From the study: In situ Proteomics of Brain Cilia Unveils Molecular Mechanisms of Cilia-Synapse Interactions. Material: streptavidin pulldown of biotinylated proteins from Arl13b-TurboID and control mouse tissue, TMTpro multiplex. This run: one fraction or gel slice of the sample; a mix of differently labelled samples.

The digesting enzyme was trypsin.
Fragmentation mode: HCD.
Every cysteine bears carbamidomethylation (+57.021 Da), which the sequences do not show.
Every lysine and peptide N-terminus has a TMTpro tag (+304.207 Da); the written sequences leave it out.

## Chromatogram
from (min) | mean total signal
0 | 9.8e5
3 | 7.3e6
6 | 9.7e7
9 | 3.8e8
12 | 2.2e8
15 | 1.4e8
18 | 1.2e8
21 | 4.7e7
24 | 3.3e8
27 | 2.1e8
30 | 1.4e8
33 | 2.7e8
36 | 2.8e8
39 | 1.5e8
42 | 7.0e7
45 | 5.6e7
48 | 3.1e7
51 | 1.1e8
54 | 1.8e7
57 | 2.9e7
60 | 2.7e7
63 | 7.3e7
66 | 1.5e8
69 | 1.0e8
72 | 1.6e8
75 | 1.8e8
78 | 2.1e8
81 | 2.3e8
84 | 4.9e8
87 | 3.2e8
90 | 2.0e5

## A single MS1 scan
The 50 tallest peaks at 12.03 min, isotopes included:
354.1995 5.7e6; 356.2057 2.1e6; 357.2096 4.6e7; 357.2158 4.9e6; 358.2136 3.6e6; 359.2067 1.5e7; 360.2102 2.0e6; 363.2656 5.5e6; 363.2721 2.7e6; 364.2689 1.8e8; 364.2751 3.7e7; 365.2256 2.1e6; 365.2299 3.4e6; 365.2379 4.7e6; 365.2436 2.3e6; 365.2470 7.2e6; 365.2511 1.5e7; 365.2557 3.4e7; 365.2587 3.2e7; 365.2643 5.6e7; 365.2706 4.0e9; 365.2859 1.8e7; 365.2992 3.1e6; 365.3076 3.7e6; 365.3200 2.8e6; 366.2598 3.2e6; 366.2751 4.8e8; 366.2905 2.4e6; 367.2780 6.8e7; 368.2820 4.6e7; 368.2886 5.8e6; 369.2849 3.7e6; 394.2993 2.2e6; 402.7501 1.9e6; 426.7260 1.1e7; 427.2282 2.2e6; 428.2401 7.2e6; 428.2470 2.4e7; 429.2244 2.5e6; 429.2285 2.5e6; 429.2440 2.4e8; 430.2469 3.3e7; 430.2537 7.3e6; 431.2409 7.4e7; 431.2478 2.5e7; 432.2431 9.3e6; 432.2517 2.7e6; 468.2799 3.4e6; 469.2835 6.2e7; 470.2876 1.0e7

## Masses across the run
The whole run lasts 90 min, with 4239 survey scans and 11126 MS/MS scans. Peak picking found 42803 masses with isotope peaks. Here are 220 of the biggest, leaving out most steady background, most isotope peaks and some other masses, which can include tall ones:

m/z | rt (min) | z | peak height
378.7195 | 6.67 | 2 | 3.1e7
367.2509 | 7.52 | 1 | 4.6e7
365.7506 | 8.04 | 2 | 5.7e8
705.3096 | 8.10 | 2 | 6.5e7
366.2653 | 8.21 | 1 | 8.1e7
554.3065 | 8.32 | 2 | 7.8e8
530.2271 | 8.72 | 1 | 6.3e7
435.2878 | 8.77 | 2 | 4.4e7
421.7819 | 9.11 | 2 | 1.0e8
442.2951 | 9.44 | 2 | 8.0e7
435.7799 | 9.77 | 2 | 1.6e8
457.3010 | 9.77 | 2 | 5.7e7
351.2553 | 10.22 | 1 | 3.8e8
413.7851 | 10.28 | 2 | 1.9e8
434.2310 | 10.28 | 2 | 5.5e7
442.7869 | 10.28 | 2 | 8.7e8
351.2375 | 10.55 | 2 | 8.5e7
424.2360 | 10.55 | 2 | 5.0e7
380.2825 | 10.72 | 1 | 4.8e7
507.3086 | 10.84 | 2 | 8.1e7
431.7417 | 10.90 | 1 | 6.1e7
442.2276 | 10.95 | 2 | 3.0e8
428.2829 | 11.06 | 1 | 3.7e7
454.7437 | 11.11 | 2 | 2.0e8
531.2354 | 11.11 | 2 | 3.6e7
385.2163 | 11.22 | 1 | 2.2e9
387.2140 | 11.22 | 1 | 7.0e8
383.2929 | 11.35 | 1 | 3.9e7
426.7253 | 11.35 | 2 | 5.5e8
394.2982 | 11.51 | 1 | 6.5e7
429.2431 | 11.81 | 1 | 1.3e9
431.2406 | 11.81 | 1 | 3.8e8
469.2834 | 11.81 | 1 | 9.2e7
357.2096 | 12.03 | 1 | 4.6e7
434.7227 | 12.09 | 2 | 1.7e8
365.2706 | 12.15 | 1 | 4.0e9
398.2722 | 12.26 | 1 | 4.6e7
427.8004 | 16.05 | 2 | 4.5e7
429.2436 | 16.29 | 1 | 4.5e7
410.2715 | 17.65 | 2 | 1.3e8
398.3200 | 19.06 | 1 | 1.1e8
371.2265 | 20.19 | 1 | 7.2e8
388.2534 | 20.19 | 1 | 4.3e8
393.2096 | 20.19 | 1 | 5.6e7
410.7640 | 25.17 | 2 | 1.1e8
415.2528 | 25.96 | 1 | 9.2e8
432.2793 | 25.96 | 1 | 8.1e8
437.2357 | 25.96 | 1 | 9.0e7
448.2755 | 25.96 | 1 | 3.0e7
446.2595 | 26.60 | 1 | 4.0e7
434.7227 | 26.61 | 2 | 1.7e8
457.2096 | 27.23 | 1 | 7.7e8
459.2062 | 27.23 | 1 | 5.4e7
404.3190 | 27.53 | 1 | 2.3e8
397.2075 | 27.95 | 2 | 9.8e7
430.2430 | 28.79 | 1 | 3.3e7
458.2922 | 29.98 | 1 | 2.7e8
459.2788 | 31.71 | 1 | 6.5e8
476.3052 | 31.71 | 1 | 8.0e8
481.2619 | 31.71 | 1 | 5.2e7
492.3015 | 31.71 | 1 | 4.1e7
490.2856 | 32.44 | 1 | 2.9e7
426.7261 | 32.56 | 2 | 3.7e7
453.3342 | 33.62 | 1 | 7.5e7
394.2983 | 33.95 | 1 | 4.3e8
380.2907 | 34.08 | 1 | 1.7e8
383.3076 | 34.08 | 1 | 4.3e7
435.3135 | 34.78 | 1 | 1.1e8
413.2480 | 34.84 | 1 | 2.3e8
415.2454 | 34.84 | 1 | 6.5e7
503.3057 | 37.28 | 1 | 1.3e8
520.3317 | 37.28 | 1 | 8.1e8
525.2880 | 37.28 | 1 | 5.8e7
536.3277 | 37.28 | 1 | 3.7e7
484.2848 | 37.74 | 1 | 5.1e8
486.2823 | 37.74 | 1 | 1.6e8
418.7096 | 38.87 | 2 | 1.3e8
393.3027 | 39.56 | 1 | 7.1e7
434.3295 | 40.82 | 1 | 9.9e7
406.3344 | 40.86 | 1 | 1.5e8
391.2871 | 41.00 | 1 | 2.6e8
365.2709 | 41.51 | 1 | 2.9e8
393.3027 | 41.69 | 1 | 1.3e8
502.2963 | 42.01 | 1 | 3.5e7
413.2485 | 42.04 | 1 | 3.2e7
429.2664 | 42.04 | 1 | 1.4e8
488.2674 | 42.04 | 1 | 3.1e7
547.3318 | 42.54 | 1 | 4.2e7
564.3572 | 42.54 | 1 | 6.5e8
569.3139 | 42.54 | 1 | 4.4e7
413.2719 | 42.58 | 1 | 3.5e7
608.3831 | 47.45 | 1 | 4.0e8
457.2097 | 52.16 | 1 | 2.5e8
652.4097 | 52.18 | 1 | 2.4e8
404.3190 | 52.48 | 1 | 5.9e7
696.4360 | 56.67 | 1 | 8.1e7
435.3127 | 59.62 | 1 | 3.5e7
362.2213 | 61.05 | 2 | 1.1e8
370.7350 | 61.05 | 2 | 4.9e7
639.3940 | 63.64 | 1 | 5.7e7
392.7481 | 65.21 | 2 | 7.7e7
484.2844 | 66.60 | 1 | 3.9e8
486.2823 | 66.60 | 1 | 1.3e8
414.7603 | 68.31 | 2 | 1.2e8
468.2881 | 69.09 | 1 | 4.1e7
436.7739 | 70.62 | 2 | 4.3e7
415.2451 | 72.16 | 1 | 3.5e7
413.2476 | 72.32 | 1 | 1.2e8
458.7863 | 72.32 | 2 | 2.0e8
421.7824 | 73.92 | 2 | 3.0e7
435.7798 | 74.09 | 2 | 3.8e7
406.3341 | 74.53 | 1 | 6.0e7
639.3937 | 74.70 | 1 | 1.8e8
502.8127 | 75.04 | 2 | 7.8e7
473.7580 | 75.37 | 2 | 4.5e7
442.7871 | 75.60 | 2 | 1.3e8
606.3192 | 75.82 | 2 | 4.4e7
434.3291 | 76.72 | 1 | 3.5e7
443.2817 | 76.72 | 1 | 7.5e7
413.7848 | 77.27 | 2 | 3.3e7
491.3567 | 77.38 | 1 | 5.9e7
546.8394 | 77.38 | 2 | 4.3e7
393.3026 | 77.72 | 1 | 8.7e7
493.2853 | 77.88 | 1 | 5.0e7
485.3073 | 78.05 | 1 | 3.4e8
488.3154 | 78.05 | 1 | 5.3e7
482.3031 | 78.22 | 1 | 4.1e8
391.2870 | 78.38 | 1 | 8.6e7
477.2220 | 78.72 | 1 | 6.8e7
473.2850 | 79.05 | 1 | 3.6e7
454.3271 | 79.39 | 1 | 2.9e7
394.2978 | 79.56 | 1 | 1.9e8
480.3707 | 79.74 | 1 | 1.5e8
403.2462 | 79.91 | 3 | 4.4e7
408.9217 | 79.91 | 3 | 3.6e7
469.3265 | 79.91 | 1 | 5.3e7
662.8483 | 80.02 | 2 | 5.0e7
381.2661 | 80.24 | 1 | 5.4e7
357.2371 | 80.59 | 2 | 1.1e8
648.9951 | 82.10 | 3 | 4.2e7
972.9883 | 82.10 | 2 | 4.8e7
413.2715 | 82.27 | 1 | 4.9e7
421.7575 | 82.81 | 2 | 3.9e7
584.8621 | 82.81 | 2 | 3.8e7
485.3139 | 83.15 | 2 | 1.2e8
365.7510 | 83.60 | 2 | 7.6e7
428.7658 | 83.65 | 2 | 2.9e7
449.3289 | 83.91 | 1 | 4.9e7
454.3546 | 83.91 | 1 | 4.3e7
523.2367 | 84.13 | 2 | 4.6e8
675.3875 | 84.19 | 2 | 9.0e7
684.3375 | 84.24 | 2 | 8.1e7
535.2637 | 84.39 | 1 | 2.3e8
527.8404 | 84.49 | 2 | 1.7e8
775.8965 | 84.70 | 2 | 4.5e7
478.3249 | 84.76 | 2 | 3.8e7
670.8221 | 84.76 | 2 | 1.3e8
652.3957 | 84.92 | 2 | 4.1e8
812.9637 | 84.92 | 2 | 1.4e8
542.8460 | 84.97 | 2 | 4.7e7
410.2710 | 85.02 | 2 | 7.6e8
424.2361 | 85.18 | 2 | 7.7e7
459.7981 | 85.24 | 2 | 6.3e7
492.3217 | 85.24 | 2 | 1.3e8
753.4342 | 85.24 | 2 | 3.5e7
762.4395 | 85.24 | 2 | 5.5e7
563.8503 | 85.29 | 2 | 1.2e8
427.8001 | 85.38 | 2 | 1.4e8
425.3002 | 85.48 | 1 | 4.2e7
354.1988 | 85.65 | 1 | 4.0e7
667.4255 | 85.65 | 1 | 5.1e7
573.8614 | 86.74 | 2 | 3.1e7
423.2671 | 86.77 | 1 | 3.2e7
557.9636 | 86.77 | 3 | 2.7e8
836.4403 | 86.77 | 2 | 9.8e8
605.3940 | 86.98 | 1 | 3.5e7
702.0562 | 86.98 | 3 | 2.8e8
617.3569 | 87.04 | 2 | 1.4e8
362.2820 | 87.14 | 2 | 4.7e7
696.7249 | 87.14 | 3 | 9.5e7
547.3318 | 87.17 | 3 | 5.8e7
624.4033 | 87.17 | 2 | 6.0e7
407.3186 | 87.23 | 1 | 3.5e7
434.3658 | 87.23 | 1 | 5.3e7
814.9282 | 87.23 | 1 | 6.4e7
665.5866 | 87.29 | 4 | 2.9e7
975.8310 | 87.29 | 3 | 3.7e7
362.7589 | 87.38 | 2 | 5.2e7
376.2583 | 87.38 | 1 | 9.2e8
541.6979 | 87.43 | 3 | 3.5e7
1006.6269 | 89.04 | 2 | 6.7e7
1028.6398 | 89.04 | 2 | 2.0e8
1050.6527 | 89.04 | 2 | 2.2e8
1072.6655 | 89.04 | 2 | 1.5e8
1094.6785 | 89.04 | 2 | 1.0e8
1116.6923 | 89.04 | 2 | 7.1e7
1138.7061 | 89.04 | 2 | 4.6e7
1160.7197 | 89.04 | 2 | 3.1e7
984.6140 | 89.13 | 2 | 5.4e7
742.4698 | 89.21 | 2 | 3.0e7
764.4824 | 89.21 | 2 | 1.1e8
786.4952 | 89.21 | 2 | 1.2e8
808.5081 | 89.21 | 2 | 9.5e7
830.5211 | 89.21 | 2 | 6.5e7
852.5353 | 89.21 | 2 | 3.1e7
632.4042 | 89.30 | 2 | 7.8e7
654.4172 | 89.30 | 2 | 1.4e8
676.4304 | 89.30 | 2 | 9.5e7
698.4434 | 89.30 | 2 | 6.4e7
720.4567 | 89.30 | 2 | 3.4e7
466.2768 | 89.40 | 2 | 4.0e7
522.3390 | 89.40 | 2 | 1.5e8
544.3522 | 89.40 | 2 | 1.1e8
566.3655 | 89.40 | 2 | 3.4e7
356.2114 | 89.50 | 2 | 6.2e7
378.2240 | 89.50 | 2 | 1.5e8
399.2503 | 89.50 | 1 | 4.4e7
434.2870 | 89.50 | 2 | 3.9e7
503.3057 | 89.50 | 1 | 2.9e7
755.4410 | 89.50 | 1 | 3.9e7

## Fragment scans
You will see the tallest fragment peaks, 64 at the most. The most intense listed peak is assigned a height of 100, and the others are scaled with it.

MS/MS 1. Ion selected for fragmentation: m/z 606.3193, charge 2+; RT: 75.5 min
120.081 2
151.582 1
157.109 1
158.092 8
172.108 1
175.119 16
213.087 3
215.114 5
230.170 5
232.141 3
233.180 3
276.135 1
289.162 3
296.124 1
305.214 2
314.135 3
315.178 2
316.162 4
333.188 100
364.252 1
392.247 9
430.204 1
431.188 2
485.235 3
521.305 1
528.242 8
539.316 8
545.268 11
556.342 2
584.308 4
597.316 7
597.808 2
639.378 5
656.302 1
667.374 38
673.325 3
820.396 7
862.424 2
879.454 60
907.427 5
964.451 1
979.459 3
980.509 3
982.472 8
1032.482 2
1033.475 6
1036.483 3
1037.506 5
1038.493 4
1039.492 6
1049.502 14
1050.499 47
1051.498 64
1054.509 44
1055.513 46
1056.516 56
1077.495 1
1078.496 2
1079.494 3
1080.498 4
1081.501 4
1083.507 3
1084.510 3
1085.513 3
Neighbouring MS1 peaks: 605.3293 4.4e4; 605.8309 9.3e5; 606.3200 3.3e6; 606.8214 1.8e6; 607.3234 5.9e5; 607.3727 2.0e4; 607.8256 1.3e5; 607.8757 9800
Interpretation: SFQPDTGR
How sure: 99%
Source protein: Pyruvate carboxylase, mitochondrial (Pc, Q05920)
Fragment assignments: y3 333.188, b5 879.454, b3 667.374, y1 175.119, y5 545.268, b1 392.247, y1-NH3 158.092, b2 539.316, y5-NH3 528.242, precursor-H2O²⁺ 597.316, y7 820.396, a3 639.378, y2-NH3 215.114, y3-NH3 316.162, internal PDT 314.135, internal PD 213.087, y2 232.141, b6 980.509, y6 673.325, intact tag 305.214, imm. F 120.081, precursor-NH3²⁺ 597.808, y3-H2O 315.178, y4-NH3 431.188, b5-NH3 862.424, y6-NH3 656.302, b2-H2O 521.305, y4-H2O 430.204, internal FQ 276.135, internal PDT-H2O 296.124, y1-H2O 157.109, a1 364.252

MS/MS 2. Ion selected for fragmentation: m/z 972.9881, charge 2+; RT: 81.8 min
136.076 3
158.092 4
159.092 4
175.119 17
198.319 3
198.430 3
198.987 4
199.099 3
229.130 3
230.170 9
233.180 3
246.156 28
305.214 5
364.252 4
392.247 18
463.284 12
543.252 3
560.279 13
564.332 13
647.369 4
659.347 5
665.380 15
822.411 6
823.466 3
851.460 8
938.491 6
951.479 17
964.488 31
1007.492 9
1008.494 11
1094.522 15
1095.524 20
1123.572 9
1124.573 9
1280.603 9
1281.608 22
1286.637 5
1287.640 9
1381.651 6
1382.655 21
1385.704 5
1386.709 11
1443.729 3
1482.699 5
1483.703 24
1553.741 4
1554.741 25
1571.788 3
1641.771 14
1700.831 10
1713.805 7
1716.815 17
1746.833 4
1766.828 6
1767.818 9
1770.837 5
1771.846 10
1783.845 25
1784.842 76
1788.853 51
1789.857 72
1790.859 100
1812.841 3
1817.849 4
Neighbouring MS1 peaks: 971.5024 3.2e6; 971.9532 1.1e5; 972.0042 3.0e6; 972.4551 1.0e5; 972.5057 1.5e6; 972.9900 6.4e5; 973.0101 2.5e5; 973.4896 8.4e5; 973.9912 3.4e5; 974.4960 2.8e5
Interpretation: SATTWSGQYVGGAEAR
How sure: 99%
Source protein: Streptavidin (P22629, Streptomyces avidinii), a common contaminant
Fragment assignments: y2 246.156, b1 392.247, y1 175.119, b4 665.380, y11 1094.522, b3 564.332, y6 560.279, b2 463.284, y10+i 1008.494, b8+i 1124.573, y10 1007.492, y12 1280.603, b8 1123.572, b5 851.460, y13 1381.651, b6 938.491, y8 822.411, b9 1286.637, y7 659.347, y14 1482.699, intact tag 305.214, b10 1385.704, imm. W 159.092, b4-H2O 647.369, y15 1553.741, y1-NH3 158.092, a1 364.252, y2-NH3 229.130, y6-NH3 543.252, imm. Y 136.076, a5 823.466

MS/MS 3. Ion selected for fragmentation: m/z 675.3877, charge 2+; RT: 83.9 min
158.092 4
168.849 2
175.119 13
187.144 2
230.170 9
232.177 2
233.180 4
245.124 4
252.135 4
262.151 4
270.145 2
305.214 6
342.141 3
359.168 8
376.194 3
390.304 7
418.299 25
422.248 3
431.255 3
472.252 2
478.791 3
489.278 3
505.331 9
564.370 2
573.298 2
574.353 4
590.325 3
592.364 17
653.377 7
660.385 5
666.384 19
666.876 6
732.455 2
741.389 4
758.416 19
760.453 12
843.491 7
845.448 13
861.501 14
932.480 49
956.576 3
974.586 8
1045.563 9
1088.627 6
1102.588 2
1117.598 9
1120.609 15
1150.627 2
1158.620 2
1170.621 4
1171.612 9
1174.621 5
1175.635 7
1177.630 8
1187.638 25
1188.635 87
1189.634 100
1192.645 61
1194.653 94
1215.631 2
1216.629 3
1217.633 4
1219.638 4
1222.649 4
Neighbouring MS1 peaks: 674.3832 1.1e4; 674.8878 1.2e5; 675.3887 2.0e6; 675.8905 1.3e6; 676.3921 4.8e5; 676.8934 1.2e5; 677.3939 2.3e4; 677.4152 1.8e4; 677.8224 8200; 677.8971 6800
Interpretation: LSSPATLNSR
How sure: 99%
Source protein: Trypsin (P00761, Sus scrofa), a common contaminant
Fragment assignments: y9 932.480, b1 418.299, y7 758.416, precursor-H2O²⁺ 666.384, b3 592.364, b6 861.501, y1 175.119, y8 845.448, b5 760.453, b2 505.331, b7 974.586, y3-NH3 359.168, b6-H2O 843.491, a1 390.304, intact tag 305.214, b8 1088.627, precursor-NH3²⁺ 666.876, y2-NH3 245.124, y7-NH3 741.389, internal PAT-H2O 252.135, y2 262.151, b3-H2O 574.353, y1-NH3 158.092, y3 376.194, b7-H2O 956.576, y4 489.278, y5 590.325, internal PAT 270.145, a3 564.370, y4-NH3 472.252, a5 732.455, y5-NH3 573.298

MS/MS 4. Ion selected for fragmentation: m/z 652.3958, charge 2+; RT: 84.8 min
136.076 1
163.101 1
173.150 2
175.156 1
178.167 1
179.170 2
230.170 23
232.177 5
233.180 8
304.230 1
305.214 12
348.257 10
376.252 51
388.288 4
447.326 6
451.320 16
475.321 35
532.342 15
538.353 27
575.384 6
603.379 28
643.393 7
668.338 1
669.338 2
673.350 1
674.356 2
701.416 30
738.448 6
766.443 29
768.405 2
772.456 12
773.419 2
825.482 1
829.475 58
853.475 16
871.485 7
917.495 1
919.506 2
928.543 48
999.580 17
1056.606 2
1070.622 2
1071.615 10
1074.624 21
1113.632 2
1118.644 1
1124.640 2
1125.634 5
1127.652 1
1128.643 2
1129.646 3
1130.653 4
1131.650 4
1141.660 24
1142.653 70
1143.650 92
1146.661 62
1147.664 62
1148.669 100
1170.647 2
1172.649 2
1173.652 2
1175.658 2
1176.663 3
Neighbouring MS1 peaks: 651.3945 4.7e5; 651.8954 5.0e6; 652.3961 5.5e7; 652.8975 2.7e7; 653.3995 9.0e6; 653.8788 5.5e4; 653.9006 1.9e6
Interpretation: AVGAYSK
How sure: 99%
Source protein: Protease 1 (P15636, Achromobacter lyticus), a common contaminant
Fragment assignments: y5 829.475, b1 376.252, y6 928.543, b2 475.321, y3 701.416, b5 766.443, b4 603.379, y2 538.353, y1 451.320, b6 853.475, b3 532.342, y4 772.456, intact tag 305.214, a1 348.257, precursor-H2O²⁺ 643.393, a5 738.448, a4 575.384, a2 447.326, imm. Y 136.076, a6 825.482

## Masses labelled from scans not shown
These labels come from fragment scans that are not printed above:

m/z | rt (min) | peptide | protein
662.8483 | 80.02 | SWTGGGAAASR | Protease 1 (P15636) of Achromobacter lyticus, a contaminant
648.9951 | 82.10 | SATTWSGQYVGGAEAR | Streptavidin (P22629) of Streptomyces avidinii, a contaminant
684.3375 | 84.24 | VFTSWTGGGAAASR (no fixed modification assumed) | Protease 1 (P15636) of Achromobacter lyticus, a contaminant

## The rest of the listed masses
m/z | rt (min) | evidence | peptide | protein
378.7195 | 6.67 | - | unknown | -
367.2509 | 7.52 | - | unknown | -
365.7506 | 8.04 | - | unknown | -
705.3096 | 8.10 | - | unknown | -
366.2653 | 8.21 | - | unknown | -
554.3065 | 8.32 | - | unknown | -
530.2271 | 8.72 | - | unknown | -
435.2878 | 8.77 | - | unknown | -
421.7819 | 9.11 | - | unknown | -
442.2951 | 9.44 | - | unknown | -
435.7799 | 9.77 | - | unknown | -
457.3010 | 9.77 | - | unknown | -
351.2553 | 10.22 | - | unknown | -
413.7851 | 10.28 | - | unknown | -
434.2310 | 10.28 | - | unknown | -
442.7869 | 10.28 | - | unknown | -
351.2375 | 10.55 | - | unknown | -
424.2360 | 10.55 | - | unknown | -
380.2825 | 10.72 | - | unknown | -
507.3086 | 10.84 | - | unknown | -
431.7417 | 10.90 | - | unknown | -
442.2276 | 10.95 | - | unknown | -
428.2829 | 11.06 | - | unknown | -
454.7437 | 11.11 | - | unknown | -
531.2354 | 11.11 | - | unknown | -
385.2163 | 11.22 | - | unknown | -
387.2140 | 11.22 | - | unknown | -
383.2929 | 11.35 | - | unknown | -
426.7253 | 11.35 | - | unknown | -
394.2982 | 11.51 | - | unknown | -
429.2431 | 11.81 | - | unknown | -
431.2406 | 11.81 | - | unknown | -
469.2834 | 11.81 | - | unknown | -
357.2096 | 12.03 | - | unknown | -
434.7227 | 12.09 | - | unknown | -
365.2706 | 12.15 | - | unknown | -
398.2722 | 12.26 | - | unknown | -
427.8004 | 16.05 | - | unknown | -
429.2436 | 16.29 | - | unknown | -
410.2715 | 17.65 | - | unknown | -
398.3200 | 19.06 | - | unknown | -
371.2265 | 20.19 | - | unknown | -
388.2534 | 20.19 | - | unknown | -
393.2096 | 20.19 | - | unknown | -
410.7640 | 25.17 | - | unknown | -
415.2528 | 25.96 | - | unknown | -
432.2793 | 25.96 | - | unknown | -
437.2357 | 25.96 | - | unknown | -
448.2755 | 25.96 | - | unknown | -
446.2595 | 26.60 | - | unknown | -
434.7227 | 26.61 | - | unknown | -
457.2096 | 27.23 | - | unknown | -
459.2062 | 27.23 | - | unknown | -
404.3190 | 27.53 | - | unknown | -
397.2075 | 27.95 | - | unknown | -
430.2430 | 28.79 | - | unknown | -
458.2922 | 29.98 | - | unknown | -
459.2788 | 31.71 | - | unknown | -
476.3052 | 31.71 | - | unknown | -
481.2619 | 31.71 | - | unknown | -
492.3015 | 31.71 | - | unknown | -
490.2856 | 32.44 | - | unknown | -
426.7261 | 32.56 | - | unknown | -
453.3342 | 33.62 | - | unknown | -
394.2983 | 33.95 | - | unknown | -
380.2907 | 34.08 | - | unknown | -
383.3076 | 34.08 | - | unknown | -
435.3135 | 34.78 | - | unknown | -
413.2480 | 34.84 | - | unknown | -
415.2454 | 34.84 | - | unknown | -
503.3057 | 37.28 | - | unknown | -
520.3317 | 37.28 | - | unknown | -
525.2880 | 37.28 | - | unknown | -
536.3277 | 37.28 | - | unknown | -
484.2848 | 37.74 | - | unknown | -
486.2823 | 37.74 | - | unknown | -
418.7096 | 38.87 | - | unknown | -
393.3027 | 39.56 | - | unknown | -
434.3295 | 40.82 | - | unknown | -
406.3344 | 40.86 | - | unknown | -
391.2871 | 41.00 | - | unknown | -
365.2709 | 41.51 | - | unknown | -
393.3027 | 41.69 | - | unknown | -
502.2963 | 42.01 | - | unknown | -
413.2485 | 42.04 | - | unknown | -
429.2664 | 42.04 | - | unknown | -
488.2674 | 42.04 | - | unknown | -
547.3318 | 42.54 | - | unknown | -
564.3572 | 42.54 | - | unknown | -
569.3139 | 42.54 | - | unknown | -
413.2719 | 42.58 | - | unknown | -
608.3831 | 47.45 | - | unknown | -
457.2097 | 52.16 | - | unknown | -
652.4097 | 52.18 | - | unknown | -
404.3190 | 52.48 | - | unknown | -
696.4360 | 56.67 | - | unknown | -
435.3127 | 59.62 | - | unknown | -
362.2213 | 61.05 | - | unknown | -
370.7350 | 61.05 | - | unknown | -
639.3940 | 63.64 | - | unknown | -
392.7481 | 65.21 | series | likely a PEG-type polymer or detergent, one of a series 44.026 Da apart in neutral mass | -
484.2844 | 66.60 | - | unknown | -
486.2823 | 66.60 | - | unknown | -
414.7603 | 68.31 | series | likely a PEG-type polymer or detergent, one of a series 44.026 Da apart in neutral mass | -
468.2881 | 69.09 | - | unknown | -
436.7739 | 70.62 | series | likely a PEG-type polymer or detergent, one of a series 44.026 Da apart in neutral mass | -
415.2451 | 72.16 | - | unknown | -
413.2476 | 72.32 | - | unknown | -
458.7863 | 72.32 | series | likely a PEG-type polymer or detergent, one of a series 44.026 Da apart in neutral mass | -
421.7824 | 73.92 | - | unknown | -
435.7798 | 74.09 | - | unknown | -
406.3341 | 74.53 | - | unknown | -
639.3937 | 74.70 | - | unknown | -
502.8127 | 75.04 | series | likely a PEG-type polymer or detergent, one of a series 44.026 Da apart in neutral mass | -
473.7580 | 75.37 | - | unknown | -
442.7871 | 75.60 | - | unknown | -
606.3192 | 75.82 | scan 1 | SFQPDTGR | Pc
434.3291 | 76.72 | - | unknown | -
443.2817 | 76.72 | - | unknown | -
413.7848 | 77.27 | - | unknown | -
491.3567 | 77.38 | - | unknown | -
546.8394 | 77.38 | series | likely a PEG-type polymer or detergent, one of a series 44.026 Da apart in neutral mass | -
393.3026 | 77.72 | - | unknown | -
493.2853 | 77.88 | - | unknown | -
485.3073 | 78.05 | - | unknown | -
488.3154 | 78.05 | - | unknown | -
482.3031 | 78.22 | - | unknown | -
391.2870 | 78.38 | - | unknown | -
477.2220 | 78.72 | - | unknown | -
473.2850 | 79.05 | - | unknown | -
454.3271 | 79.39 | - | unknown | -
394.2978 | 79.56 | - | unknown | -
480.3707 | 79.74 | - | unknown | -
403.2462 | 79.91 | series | likely a PEG-type polymer or detergent, one of a series 44.026 Da apart in neutral mass | -
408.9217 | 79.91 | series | likely a PEG-type polymer or detergent, one of a series 44.026 Da apart in neutral mass | -
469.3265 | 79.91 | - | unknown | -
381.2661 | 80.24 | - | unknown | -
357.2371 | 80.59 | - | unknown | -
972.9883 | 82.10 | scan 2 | SATTWSGQYVGGAEAR | Streptavidin (P22629) of Streptomyces avidinii, a contaminant
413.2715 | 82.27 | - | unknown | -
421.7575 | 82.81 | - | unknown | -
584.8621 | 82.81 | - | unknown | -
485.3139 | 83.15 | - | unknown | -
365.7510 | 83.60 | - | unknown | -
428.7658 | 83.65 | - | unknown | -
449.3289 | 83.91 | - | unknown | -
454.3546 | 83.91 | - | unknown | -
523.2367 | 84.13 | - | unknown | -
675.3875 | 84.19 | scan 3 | LSSPATLNSR | Trypsin (P00761) of Sus scrofa, a contaminant
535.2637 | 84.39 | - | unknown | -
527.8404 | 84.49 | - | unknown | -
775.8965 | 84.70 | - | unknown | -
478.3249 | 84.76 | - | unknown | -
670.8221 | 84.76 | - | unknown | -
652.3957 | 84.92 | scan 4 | AVGAYSK | Protease 1 (P15636) of Achromobacter lyticus, a contaminant
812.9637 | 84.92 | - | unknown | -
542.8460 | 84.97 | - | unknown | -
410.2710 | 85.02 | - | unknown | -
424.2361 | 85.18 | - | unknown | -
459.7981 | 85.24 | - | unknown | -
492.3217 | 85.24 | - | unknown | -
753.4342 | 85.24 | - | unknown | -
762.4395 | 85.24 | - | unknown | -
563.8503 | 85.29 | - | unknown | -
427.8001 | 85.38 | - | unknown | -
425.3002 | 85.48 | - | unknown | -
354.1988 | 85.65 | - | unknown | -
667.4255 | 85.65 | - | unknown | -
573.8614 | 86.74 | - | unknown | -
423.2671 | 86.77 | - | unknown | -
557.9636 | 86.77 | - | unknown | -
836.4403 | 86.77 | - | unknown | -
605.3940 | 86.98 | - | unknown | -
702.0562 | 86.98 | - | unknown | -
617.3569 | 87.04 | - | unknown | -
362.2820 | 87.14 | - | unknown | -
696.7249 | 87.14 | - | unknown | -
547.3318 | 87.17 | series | likely a PEG-type polymer or detergent, one of a series 44.026 Da apart in neutral mass | -
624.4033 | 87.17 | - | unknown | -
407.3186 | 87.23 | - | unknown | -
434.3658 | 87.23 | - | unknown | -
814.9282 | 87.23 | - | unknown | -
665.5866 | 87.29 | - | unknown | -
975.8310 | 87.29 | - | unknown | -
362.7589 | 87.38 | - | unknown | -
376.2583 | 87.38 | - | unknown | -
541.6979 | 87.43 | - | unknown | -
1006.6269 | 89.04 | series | likely a PEG-type polymer or detergent, one of a series 44.026 Da apart in neutral mass | -
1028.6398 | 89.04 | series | likely a PEG-type polymer or detergent, one of a series 44.026 Da apart in neutral mass | -
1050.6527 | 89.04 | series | likely a PEG-type polymer or detergent, one of a series 44.026 Da apart in neutral mass | -
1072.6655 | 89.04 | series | likely a PEG-type polymer or detergent, one of a series 44.026 Da apart in neutral mass | -
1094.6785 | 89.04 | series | likely a PEG-type polymer or detergent, one of a series 44.026 Da apart in neutral mass | -
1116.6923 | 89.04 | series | likely a PEG-type polymer or detergent, one of a series 44.026 Da apart in neutral mass | -
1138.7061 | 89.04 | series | likely a PEG-type polymer or detergent, one of a series 44.026 Da apart in neutral mass | -
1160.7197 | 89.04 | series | likely a PEG-type polymer or detergent, one of a series 44.026 Da apart in neutral mass | -
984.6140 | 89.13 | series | likely a PEG-type polymer or detergent, one of a series 44.026 Da apart in neutral mass | -
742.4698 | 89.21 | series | likely a PEG-type polymer or detergent, one of a series 44.026 Da apart in neutral mass | -
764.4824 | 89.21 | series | likely a PEG-type polymer or detergent, one of a series 44.026 Da apart in neutral mass | -
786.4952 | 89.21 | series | likely a PEG-type polymer or detergent, one of a series 44.026 Da apart in neutral mass | -
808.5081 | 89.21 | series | likely a PEG-type polymer or detergent, one of a series 44.026 Da apart in neutral mass | -
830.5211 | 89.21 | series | likely a PEG-type polymer or detergent, one of a series 44.026 Da apart in neutral mass | -
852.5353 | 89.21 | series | likely a PEG-type polymer or detergent, one of a series 44.026 Da apart in neutral mass | -
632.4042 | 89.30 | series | likely a PEG-type polymer or detergent, one of a series 44.026 Da apart in neutral mass | -
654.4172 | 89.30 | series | likely a PEG-type polymer or detergent, one of a series 44.026 Da apart in neutral mass | -
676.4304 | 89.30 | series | likely a PEG-type polymer or detergent, one of a series 44.026 Da apart in neutral mass | -
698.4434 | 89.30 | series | likely a PEG-type polymer or detergent, one of a series 44.026 Da apart in neutral mass | -
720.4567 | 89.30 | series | likely a PEG-type polymer or detergent, one of a series 44.026 Da apart in neutral mass | -
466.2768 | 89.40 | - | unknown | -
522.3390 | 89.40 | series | likely a PEG-type polymer or detergent, one of a series 44.026 Da apart in neutral mass | -
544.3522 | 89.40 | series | likely a PEG-type polymer or detergent, one of a series 44.026 Da apart in neutral mass | -
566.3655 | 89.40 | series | likely a PEG-type polymer or detergent, one of a series 44.026 Da apart in neutral mass | -
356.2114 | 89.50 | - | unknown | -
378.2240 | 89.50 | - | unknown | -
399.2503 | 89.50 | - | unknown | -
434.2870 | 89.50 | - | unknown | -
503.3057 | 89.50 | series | likely a PEG-type polymer or detergent, one of a series 44.026 Da apart in neutral mass | -
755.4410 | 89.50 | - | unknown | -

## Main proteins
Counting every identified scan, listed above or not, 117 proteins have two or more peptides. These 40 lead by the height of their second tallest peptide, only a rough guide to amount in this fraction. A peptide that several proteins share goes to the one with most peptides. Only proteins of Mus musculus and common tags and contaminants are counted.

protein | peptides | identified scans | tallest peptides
Protease 1 (P15636, Achromobacter lyticus), a common contaminant | 32 | 53 | 4.1e8 8.1e7 5.0e7
Pyruvate carboxylase, mitochondrial (Pc, Q05920) | 28 | 40 | 4.4e7 1.7e7 1.0e7
Streptavidin (P22629, Streptomyces avidinii), a common contaminant | 27 | 37 | 4.8e7 1.3e7 1.2e7
Propionyl-CoA carboxylase alpha chain, mitochondrial (Pcca, Q91ZA3) | 17 | 22 | 1.7e7 9.3e6 3.3e6
Glyceraldehyde-3-phosphate dehydrogenase (Gapdh, P16858) | 8 | 10 | 7.2e6 6.9e6 4.1e6
Actin, cytoplasmic 2 (Actg1, P63260) (or a close relative) | 6 | 8 | 6.2e6 4.9e6 4.0e5
Syntaxin-binding protein 1 (Stxbp1, O08599) | 15 | 22 | 8.5e6 4.1e6 1.9e6
Myelin proteolipid protein (Plp1, P60202) | 10 | 14 | 5.8e6 3.8e6 3.0e6
Citrate synthase, mitochondrial (Cs, Q9CZU6) | 10 | 16 | 6.0e6 3.6e6 3.1e6
ATP synthase peripheral stalk subunit OSCP, mitochondrial (Atp5po, Q9DB20) | 6 | 7 | 4.8e6 2.8e6 6.1e5
Keratin, type I cytoskeletal 10 (KRT10, P13645, Homo sapiens), a common contaminant | 8 | 11 | 5.1e6 2.5e6 1.8e6
Receptor expression-enhancing protein 5 (Reep5, Q60870) | 3 | 3 | 2.5e6 2.1e6 5.4e4
Keratin, type I cytoskeletal 9 (KRT9, P35527, Homo sapiens), a common contaminant | 13 | 17 | 2.0e6 1.9e6 1.8e6
Keratin, type II cytoskeletal 1 (KRT1, P04264, Homo sapiens), a common contaminant | 22 | 29 | 2.9e6 1.7e6 1.6e6
Trypsin (P00761, Sus scrofa), a common contaminant | 4 | 7 | 9.0e7 1.7e6 7.8e5
ADP/ATP translocase 1 (Slc25a4, P48962) | 6 | 12 | 1.0e7 1.4e6 8.5e5
Sodium/potassium-transporting ATPase subunit alpha-3 (Atp1a3, Q6PIC6) | 6 | 8 | 3.6e6 1.4e6 5.0e5
Tubulin beta-4A chain (Tubb4a, Q9D6F9) (or a close relative) | 6 | 7 | 1.6e6 1.3e6 5.2e5
Keratin, type II cytoskeletal 2 epidermal (KRT2, P35908, Homo sapiens), a common contaminant | 9 | 9 | 2.4e6 1.2e6 1.2e6
Tenascin-R (Tnr, Q8BYI9) | 6 | 6 | 3.6e6 1.1e6 9.8e5
Glutathione S-transferase Mu 1 (Gstm1, P10649) | 4 | 5 | 1.3e7 1.1e6 1.2e5
V-type proton ATPase subunit E 1 (Atp6v1e1, P50518) | 6 | 6 | 2.8e6 1.0e6 7.7e5
Protein phosphatase 3 catalytic subunit alpha (Ppp3ca, P63328) | 6 | 7 | 1.7e6 9.4e5 6.9e4
Glutamine synthetase (Glul, P15105) | 4 | 5 | 1.4e6 9.2e5 8.7e5
Methylcrotonoyl-CoA carboxylase subunit alpha, mitochondrial (Mccc1, Q99MR8) | 3 | 4 | 9.8e5 8.2e5 1.4e5
2',3'-cyclic-nucleotide 3'-phosphodiesterase (Cnp, P16330) | 3 | 3 | 9.5e6 8.1e5 6.5e5
Fascin (Fscn1, Q61553) | 2 | 2 | 8.9e5 8.1e5
Vesicle-fusing ATPase (Nsf, P46460) | 9 | 10 | 2.6e6 7.9e5 6.8e5
Glucose-6-phosphate isomerase (Gpi, P06745) | 3 | 4 | 9.3e5 7.5e5 6.1e5
Heat shock cognate 71 kDa protein (Hspa8, P63017) | 3 | 3 | 3.0e6 7.5e5 1.3e5
Neural cell adhesion molecule 1 (Ncam1, P13595) | 6 | 9 | 2.9e6 7.0e5 4.0e5
Tubulin alpha-1A chain (Tuba1a, P68369) (or a close relative) | 7 | 8 | 1.7e6 6.8e5 6.6e5
Solute carrier family 25 member 3 (Slc25a3, Q8VEM8) | 4 | 5 | 3.1e6 6.0e5 2.8e5
V-type proton ATPase catalytic subunit A (Atp6v1a, P50516) | 6 | 8 | 9.7e5 5.9e5 3.0e5
ATP synthase F(1) complex catalytic subunit beta, mitochondrial (Atp5f1b, P56480) | 5 | 5 | 2.4e6 5.7e5 2.4e5
V-type proton ATPase subunit B, brain isoform (Atp6v1b2, P62814) | 4 | 5 | 9.9e5 4.8e5 2.8e5
Glycogen phosphorylase, brain form (Pygb, Q8CI94) | 4 | 5 | 4.3e6 3.8e5 1.1e5
Sodium/potassium-transporting ATPase subunit alpha-1 (Atp1a1, Q8VDN2) | 2 | 3 | 1.0e6 3.8e5
Leucine-rich PPR motif-containing protein, mitochondrial (Lrpprc, Q6PB66) | 6 | 6 | 1.0e6 3.7e5 3.3e4
Neurexin-3 (Nrxn3, Q6P9K9) | 3 | 3 | 4.3e5 3.6e5 1.1e4